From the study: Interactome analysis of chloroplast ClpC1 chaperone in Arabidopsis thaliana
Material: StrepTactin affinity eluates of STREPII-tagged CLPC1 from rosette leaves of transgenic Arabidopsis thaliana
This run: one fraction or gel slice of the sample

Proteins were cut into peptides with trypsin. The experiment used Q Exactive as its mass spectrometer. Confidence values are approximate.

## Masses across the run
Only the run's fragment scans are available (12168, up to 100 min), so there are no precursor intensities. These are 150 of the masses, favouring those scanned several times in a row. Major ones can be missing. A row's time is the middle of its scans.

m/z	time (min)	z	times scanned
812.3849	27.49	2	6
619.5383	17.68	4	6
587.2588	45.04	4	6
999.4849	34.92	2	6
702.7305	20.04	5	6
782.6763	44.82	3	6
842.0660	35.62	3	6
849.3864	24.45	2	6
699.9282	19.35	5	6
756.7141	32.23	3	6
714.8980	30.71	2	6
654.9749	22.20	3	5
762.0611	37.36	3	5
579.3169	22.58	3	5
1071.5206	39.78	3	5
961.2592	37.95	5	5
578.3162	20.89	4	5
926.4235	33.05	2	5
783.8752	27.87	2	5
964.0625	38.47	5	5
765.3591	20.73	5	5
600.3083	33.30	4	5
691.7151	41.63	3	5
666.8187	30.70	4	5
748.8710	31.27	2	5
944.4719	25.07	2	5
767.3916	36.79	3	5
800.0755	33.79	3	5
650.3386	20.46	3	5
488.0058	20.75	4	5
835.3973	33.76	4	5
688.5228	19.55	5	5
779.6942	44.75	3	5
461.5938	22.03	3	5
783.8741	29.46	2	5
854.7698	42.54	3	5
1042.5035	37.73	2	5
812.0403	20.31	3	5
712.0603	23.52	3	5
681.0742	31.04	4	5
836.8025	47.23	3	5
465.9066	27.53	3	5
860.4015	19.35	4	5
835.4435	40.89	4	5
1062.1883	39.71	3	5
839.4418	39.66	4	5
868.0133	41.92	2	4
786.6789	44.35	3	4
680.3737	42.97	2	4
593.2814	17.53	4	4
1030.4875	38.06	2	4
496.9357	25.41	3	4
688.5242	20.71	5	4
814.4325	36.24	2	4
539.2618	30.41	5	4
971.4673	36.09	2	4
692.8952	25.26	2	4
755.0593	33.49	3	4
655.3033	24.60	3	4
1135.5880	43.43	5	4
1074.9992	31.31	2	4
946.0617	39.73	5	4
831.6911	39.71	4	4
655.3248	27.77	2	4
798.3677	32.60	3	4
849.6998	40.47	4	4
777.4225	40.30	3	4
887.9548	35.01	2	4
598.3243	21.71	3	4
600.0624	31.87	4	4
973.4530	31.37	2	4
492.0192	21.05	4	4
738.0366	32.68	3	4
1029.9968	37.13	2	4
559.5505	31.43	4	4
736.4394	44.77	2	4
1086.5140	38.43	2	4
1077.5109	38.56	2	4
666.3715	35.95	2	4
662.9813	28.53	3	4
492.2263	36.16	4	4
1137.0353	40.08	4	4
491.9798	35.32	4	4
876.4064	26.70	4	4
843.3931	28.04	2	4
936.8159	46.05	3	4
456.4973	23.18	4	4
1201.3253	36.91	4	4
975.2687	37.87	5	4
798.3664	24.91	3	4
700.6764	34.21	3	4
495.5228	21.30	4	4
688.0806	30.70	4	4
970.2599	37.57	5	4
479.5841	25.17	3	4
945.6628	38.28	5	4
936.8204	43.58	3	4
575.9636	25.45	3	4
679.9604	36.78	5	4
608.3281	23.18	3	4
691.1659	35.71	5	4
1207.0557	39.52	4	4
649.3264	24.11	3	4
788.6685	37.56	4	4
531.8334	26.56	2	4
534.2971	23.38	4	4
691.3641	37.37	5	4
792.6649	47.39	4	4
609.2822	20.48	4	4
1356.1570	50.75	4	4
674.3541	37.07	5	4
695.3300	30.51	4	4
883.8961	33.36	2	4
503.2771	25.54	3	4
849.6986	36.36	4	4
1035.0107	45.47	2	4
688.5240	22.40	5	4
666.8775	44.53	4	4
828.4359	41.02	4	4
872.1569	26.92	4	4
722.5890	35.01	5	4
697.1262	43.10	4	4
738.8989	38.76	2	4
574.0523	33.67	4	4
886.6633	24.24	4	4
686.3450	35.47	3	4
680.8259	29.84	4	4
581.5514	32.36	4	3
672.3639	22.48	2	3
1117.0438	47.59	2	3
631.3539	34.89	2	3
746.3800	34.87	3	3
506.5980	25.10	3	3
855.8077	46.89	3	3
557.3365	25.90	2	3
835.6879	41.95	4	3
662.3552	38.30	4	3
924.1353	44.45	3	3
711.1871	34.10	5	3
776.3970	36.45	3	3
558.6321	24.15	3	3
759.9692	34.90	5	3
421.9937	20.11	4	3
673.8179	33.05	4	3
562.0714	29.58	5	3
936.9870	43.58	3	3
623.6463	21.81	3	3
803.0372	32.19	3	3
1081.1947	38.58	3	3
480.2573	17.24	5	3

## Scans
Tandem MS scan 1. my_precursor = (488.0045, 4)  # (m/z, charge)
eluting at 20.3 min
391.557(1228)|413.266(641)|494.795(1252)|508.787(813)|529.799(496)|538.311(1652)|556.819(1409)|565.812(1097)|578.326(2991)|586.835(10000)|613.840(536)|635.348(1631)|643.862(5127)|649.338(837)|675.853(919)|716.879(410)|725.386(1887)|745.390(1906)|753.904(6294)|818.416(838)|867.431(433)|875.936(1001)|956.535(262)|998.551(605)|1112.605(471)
Leading candidate: VVDEGYNPSYGARPLRR
Assignment confidence: 99%
Fragment matches:
586.835: y10(2+)
753.904: y13(2+)
643.862: y11(2+)
578.326: y10-17(2+)
745.390: y13-17(2+)
725.386: y12(2+)
538.311: y9(2+)
635.348: y11-17(2+)
494.795: y8(2+)
391.557: y10(3+)
875.936: y15(2+)
818.416: y14(2+)
413.266: y7(2+)
529.799: y9-17(2+)
867.431: y15-17(2+)
716.879: y12-17(2+)

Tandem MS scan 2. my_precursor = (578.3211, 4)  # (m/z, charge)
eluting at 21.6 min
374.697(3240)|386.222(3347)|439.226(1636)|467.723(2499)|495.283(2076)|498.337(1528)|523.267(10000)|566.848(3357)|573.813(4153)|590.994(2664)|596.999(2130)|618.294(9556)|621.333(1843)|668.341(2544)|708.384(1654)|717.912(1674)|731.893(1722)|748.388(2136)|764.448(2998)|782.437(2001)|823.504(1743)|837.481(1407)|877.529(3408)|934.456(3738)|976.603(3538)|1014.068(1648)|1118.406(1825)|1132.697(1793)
Leading candidate: AGTRHPQEGPFGVVINRPLHK
Assignment confidence: 99%
Fragment matches:
523.267: b5
618.294: b12(2+)
573.813: parent-18(4+)
934.456: b9
976.603: y8
877.529: y7
566.848: y10(2+)
386.222: b4
374.697: b7(2+)
764.448: y6
467.723: b9(2+)
748.388: b7
1132.697: y10
1014.068: b19(2+)
439.226: b8(2+)

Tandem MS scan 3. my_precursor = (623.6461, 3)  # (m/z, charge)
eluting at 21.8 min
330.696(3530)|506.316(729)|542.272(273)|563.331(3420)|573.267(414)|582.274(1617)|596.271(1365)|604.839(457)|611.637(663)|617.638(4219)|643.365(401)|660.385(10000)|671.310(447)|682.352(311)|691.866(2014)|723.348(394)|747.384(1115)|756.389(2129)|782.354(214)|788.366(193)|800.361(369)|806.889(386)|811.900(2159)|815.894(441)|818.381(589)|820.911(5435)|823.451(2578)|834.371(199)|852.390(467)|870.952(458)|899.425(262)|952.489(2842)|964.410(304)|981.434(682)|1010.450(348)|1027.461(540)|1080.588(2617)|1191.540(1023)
Leading candidate: EVEEC(+71.04)KKEYPGAFIR
Assignment confidence: 90%
Fragment matches:
660.385: y6
820.911: y13(2+)
617.638: parent-18(3+)
330.696: y6(2+)
563.331: y5
952.489: y8
1080.588: y9
823.451: y7
811.900: y13-18(2+)
756.389: y12(2+)
691.866: y11(2+)
596.271: b9-18(2+)
747.384: y12-18(2+)
1191.540: b9-18
506.316: y4
604.839: y10(2+)
643.365: y6-17
899.425: b7-18
782.354: b13-18(2+)

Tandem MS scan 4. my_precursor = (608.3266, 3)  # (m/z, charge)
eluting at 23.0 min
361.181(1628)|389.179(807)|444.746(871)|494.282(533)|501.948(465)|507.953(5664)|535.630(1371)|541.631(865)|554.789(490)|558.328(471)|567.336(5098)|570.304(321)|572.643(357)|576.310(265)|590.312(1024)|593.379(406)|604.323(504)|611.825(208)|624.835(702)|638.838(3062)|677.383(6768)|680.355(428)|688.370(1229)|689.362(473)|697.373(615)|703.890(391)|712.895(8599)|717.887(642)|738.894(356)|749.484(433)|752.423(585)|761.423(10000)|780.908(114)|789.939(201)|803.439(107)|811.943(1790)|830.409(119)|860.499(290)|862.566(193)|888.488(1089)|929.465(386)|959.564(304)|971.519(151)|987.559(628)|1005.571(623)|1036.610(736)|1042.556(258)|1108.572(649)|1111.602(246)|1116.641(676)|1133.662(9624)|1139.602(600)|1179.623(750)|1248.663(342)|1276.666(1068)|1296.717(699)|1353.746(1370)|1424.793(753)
Leading candidate: AETPAGYPC(+71.04)IRPIHVK
Assignment confidence: 90%
Fragment matches:
761.423: y13(2+)
1133.662: y9
712.895: y12(2+)
677.383: y11(2+)
507.953: y13(3+)
567.336: y9(2+)
811.943: y14(2+)
1353.746: y11
541.631: y14(3+)
1424.793: y12
1036.610: y8
1296.717: y10
1116.641: y9-17
749.484: y6
593.379: y5
862.566: y7
803.439: y14-17(2+)

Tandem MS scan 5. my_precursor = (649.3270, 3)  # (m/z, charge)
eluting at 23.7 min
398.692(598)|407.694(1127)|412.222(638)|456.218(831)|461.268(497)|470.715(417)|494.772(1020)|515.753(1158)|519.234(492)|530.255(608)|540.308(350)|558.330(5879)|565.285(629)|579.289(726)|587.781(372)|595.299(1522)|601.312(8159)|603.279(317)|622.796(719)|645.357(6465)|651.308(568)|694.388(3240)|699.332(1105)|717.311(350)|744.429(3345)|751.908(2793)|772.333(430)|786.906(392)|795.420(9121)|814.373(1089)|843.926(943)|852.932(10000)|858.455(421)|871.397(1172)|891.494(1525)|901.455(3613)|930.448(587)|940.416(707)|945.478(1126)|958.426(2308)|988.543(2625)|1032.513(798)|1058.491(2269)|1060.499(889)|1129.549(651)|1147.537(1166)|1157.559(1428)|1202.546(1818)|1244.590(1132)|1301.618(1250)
Leading candidate: SGPDSDGRVSPFVSPGVASK
Assignment confidence: 99%
Fragment matches:
852.932: y17(2+)
795.420: y16(2+)
601.312: y18(3+)
645.357: y7
558.330: y6
901.455: y18(2+)
744.429: y8
694.388: y14(2+)
751.908: y15(2+)
988.543: y10
958.426: b10
1202.546: b12
891.494: y9
1301.618: b13
871.397: b9
494.772: y10(2+)
843.926: y17-18(2+)
940.416: b10-18
412.222: internal PGVAS
651.308: b13(2+)
461.268: y5
519.234: b11-18(2+)
772.333: b8
470.715: b10-18(2+)
786.906: y16-17(2+)
540.308: y6-18

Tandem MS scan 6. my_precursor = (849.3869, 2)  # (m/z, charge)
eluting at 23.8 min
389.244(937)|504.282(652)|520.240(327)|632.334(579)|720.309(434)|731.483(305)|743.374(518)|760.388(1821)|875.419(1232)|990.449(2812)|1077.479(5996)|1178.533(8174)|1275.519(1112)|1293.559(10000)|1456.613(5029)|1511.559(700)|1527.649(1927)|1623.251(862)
Leading candidate: GLAYDTSDDQQDITR
Assignment confidence: 99%
Fragment matches:
1293.559: y11
1178.533: y10
1077.479: y9
1456.613: y12
990.449: y8
1527.649: y13
760.388: y6
875.419: y7
389.244: y3
504.282: y4
632.334: y5
743.374: y6-17
720.309: y12-17(2+)
520.240: b5

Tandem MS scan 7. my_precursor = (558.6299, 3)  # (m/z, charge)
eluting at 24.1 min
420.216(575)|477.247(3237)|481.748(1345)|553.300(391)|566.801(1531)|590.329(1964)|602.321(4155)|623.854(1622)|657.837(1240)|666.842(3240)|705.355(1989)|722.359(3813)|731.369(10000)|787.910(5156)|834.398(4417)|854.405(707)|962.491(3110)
Leading candidate: VLEEAGLKEDIGSASR
Assignment confidence: 99%
Fragment matches:
731.369: y14(2+)
787.910: y15(2+)
834.398: y8
602.321: y12(2+)
722.359: y14-18(2+)
666.842: y13(2+)
477.247: y5
962.491: y9
705.355: y7
590.329: y6
566.801: y11(2+)
481.748: y9(2+)
657.837: y13-18(2+)
420.216: y4

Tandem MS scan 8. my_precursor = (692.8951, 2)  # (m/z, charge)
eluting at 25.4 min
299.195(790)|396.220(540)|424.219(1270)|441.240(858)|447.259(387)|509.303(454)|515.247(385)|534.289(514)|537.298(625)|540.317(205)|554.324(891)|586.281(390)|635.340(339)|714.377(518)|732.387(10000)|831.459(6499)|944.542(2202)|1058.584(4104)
Leading candidate: AAALNIVPTSTGAAK
Assignment confidence: 99%
Fragment matches:
732.387: y8
831.459: y9
1058.584: y11
944.542: y10
424.219: b5-17
554.324: b6
441.240: b5
537.298: b6-17
714.377: y8-18
534.289: y6
447.259: y5
515.247: internal PTSTGA
635.340: y7

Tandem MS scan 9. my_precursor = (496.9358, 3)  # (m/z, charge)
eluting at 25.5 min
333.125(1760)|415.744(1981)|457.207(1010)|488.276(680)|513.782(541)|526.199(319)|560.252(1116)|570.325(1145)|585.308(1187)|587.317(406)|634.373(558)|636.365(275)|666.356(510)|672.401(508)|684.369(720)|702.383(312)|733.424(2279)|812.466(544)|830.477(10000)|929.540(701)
Leading candidate: NIANM(+15.99)VPPFDKVK
Assignment confidence: 90%
Fragment matches:
830.477: y7
733.424: y6
415.744: y7(2+)
333.125: internal ANM(+15.99)
560.252: b5
457.207: internal PPFD
684.369: internal PPFDKV
929.540: y8
812.466: y7-18
587.317: internal PFDKV
636.365: y5

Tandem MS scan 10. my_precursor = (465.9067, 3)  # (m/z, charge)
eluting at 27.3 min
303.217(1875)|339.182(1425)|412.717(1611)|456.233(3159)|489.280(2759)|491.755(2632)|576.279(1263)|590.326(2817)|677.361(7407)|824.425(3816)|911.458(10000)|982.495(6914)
Leading candidate: LNWASFSTGEKR
Assignment confidence: 80%
Runners-up: INWASFSTGEKR [15%]
These differ only by I and L, which have the same mass.
Fragment matches for the first candidate:
911.458: y8
677.361: y6
982.495: y9
824.425: y7
456.233: y8(2+)
590.326: y5
489.280: y4
491.755: y9(2+)
303.217: y2
412.717: y7(2+)
339.182: y6(2+)
576.279: y10-17(2+)

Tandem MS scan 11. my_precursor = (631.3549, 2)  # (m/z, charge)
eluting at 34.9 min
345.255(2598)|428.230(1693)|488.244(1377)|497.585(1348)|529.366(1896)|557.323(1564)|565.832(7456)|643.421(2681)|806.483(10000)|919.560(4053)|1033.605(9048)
Leading candidate: MPNIYNALVVK
Assignment confidence: 99%
Fragment matches:
806.483: y7
1033.605: y9
565.832: y10(2+)
919.560: y8
643.421: y6
345.255: y3
529.366: y5
557.323: y10-17(2+)

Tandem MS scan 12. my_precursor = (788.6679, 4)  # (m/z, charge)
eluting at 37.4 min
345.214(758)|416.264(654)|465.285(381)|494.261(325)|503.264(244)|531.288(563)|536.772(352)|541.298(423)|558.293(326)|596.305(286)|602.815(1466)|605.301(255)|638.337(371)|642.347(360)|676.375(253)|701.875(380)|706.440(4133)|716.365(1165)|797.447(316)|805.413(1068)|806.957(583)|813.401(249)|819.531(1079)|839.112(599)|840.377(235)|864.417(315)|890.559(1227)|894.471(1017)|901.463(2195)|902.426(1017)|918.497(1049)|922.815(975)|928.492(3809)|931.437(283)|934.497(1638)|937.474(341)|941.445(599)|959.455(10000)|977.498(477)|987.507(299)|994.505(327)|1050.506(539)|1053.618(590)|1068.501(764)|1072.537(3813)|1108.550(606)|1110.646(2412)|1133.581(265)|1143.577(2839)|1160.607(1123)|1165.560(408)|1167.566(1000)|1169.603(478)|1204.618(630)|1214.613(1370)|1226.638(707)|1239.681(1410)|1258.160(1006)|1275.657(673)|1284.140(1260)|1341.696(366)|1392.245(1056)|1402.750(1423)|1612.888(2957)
Leading candidate: TTGIVLDSGDGVSHTVPIYEGYALPHAILR
Assignment confidence: 85%
Fragment matches:
959.455: b10
706.440: y6
1612.888: y14
1110.646: y10
1402.750: y12
1239.681: y11
1214.613: b24-18(2+)
1284.140: y24(2+)
890.559: y8
819.531: y7
345.214: y6-17(2+)
1226.638: y23(2+)
1275.657: y24-17(2+)
941.445: b10-18
1053.618: y9
806.957: y14(2+)
701.875: y12(2+)

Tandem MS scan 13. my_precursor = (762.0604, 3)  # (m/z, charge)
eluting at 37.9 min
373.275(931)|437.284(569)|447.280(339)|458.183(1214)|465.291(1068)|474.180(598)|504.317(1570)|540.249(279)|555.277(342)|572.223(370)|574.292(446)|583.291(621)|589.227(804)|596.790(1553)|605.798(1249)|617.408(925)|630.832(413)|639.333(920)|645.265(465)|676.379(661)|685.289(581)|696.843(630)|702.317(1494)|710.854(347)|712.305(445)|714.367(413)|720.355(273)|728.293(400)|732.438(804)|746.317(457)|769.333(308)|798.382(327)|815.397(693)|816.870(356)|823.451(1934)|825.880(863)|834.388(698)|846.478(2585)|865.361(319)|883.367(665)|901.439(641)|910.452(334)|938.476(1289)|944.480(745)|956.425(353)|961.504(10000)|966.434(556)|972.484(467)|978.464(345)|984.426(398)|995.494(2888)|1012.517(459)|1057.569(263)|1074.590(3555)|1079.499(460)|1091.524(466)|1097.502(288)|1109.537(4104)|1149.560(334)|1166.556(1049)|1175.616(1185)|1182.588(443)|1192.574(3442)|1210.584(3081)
Leading candidate: IITHPNFN(+0.98)GNTLDNDIMLIK
Assignment confidence: 99%
Fragment matches:
961.504: y8
1109.537: b10
1074.590: y9
1192.574: b11-18
1210.584: b11
995.494: b9
846.478: y7
823.451: b7
504.317: y4
596.790: b11-18(2+)
938.476: b8
605.798: b11(2+)
1175.616: y10
465.291: b4
373.275: y3
617.408: y5
825.880: b15-17(2+)
732.438: y6
944.480: y8-17
834.388: b15(2+)
676.379: b6
901.439: y16-18(2+)
1091.524: b10-18
645.265: internal PNFN(+0.98)GN
1182.588: a11
710.854: b13-18(2+)
978.464: b9-17
555.277: b10(2+)
447.280: b4-18
910.452: y16(2+)
1057.569: y9-17

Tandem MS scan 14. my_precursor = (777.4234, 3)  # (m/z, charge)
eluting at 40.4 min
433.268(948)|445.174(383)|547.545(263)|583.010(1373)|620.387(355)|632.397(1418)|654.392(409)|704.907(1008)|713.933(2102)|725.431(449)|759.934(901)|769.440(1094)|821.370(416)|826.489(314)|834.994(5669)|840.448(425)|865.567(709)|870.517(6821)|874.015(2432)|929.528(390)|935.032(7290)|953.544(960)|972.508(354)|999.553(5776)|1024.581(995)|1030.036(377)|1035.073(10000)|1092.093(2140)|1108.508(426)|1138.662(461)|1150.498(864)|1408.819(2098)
Leading candidate: FNAEEAIEYGLIDKIVRPPR
Assignment confidence: 99%
Fragment matches:
1035.073: y18(2+)
935.032: y16(2+)
870.517: y15(2+)
999.553: y17(2+)
834.994: y14(2+)
1092.093: y19(2+)
713.933: y12(2+)
632.397: y11(2+)
769.440: y13-18(2+)
865.567: y7
445.174: b4-17
1030.036: b18(2+)
972.508: b17-18(2+)

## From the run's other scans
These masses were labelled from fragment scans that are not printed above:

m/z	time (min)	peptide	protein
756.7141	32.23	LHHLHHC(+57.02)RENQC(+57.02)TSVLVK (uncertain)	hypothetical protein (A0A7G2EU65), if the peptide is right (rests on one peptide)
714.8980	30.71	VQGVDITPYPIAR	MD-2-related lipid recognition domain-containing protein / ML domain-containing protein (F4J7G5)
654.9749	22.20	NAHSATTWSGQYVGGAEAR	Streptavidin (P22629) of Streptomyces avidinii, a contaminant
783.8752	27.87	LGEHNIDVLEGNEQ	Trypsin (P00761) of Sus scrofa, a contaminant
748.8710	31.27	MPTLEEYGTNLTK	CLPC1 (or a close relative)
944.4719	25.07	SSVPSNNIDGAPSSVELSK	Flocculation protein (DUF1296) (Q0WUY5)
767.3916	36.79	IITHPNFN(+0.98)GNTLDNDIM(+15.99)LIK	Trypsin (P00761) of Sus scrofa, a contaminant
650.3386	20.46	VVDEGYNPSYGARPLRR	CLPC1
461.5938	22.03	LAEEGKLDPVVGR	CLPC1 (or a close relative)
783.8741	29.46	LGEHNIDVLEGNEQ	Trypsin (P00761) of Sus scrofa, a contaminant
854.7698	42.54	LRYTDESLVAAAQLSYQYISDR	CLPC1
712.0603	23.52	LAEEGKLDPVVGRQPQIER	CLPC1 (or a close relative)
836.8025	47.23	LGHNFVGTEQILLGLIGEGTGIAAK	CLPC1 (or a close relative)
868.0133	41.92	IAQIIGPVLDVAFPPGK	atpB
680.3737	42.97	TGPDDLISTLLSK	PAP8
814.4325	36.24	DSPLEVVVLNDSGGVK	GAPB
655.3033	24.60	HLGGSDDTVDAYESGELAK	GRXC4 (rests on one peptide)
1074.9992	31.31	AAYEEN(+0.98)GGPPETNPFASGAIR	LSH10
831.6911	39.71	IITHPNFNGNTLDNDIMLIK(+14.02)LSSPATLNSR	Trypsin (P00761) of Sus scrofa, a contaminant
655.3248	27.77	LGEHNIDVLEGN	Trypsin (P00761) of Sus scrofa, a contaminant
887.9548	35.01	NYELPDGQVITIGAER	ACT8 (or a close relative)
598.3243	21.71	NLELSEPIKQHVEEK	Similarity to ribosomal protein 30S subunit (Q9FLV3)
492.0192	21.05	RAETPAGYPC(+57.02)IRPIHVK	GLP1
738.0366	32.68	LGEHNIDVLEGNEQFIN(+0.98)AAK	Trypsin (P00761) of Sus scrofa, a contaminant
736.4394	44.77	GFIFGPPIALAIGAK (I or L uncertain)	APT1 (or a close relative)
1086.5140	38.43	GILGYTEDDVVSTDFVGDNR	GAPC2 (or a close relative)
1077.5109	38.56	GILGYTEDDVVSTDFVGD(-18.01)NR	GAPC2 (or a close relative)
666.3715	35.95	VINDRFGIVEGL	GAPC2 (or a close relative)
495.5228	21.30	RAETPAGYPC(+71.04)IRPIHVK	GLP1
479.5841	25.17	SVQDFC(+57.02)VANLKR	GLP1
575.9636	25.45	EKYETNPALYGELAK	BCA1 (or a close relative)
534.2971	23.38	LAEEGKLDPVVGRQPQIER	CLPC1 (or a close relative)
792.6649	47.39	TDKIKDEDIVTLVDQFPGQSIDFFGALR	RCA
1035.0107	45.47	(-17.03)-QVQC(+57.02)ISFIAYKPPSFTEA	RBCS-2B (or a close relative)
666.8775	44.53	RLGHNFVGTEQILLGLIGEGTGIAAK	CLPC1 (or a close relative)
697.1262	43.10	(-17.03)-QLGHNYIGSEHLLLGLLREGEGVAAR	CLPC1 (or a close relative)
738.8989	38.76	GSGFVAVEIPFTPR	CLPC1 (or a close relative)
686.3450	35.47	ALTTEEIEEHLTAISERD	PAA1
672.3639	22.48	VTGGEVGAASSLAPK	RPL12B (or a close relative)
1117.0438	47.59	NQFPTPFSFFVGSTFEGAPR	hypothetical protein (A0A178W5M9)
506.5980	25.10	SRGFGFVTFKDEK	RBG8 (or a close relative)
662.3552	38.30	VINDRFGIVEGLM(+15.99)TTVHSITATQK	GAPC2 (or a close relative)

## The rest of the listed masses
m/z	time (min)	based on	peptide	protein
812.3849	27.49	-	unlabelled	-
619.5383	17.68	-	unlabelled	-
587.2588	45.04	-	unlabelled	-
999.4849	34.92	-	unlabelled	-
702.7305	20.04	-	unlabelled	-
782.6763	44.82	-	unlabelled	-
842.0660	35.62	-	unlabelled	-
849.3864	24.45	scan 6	GLAYDTSDDQQDITR	RCA
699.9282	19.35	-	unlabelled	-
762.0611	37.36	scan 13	IITHPNFN(+0.98)GNTLDNDIMLIK	Trypsin (P00761) of Sus scrofa, a contaminant
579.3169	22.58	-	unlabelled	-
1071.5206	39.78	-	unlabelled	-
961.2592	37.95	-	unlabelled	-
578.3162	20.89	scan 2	AGTRHPQEGPFGVVINRPLHK	F14M2.10
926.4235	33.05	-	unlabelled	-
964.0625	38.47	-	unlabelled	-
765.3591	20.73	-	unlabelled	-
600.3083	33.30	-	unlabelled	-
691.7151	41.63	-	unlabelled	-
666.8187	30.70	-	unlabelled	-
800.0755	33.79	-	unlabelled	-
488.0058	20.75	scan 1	VVDEGYNPSYGARPLRR	CLPC1
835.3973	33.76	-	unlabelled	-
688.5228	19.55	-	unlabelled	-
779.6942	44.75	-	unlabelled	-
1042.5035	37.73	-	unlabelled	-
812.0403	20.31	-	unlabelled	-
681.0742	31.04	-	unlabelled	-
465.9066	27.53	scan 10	LNWASFSTGEKR (I or L uncertain)	RBP47A (or a close relative)
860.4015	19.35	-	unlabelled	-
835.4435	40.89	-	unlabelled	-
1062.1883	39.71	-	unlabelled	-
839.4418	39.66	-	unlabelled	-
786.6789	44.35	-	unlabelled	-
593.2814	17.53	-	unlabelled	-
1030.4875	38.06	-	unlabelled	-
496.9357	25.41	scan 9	NIANM(+15.99)VPPFDKVK	BCA1 (or a close relative)
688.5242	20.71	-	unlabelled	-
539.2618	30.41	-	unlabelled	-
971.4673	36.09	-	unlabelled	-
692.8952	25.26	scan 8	AAALNIVPTSTGAAK	GAPB (or a close relative)
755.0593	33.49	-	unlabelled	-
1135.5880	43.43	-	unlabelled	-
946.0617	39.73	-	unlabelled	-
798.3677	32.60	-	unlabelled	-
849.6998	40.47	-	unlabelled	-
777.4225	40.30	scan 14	FNAEEAIEYGLIDKIVRPPR	CLPR2
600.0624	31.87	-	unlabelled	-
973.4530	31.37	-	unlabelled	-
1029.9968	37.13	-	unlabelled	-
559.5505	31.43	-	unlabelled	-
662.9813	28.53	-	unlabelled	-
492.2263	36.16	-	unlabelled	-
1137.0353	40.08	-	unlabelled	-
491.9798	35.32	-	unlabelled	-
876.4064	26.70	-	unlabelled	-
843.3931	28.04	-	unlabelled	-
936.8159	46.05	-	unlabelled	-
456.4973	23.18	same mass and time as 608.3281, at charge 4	AETPAGYPC(+71.04)IRPIHVK	GLP1
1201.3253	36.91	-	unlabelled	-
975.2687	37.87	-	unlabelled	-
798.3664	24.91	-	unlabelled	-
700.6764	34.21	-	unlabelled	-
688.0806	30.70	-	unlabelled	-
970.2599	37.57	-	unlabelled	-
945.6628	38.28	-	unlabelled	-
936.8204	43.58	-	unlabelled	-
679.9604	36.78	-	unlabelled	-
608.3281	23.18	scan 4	AETPAGYPC(+71.04)IRPIHVK	GLP1
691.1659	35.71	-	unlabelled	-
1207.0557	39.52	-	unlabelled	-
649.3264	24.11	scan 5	SGPDSDGRVSPFVSPGVASK	Flocculation protein (DUF1296) (Q0WUY5)
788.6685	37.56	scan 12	TTGIVLDSGDGVSHTVPIYEGYALPHAILR	ACT7 (or a close relative)
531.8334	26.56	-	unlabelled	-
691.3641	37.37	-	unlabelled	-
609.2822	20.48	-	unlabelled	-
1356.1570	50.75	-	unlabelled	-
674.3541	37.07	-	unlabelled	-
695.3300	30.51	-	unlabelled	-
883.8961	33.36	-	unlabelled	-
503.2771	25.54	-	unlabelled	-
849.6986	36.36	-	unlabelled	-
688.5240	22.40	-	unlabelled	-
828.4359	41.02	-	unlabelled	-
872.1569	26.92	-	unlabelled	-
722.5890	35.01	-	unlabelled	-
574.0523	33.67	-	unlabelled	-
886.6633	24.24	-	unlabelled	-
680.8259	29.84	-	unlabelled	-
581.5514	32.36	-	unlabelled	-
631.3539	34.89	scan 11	MPNIYNALVVK	atpB
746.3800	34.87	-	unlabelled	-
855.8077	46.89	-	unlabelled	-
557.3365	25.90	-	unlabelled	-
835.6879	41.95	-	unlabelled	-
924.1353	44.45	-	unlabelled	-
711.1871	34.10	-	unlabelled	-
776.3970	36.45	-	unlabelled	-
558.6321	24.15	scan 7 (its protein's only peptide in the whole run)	VLEEAGLKEDIGSASR	PGD3 (rests on one peptide)
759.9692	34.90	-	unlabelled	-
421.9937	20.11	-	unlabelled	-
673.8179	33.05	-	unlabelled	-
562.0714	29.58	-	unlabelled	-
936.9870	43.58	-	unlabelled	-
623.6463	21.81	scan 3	EVEEC(+71.04)KKEYPGAFIR	RBCS-2B (or a close relative)
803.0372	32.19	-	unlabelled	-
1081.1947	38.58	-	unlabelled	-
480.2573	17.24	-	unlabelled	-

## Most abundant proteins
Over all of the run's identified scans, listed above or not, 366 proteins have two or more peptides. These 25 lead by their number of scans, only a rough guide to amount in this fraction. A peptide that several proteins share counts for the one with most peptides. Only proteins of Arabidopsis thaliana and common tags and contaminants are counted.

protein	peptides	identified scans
Chaperone protein ClpC1, chloroplastic (CLPC1, Q9FI56)	69	465
Trypsin (P00761, Sus scrofa), a common contaminant	26	145
Flocculation protein (DUF1296) (At3g07660, Q0WUY5)	29	65
Ribulose bisphosphate carboxylase/oxygenase activase, chloroplastic (RCA, P10896)	27	63
Glyceraldehyde-3-phosphate dehydrogenase GAPC2, cytosolic (GAPC2, Q9FX54)	25	60
Glyceraldehyde-3-phosphate dehydrogenase GAPB, chloroplastic (GAPB, P25857)	26	51
ATP synthase subunit alpha, chloroplastic (atpA, P56757)	26	49
Glyceraldehyde-3-phosphate dehydrogenase GAPA1, chloroplastic (GAPA1, P25856)	20	43
Ribulose bisphosphate carboxylase small subunit 1A, chloroplastic (RBCS-1A, P10795)	17	43
Polyadenylate-binding protein RBP47A (RBP47A, F4I3B3)	10	42
ATP synthase subunit beta, chloroplastic (atpB, P19366)	19	37
Germin-like protein subfamily 3 member 1 (GLP1, P94040)	4	33
Ribulose bisphosphate carboxylase small subunit 2B, chloroplastic (RBCS-2B, P10797) (or a close relative)	10	27
Elongation factor 1-alpha 1 (A1, P0DH99)	13	26
Beta carbonic anhydrase 1, chloroplastic (BCA1, P27140)	16	25
Single-stranded DNA-binding protein WHY2, mitochondrial (WHY2, Q8VYF7)	11	25
Streptavidin (P22629, Streptomyces avidinii), a common contaminant	9	24
Glycolate oxidase 1 (GLO1, Q9LRR9)	14	22
Protein LIGHT-DEPENDENT SHORT HYPOCOTYLS 10 (LSH10, Q9S7R3)	8	21
Glyceraldehyde-3-phosphate dehydrogenase GAPA2, chloroplastic (GAPA2, Q9LPW0)	8	19
Large ribosomal subunit protein uL13c (RPL13, Q9SYL9)	7	18
Thioredoxin F1, chloroplastic (At3g02730, Q9XFH8)	8	16
Elongation factor Tu, chloroplastic (TUFA, P17745)	12	15
Protochlorophyllide reductase B, chloroplastic (PORB, P21218)	12	15
ATP-dependent Clp protease proteolytic subunit 4, chloroplastic (CLPP4, Q94B60)	10	14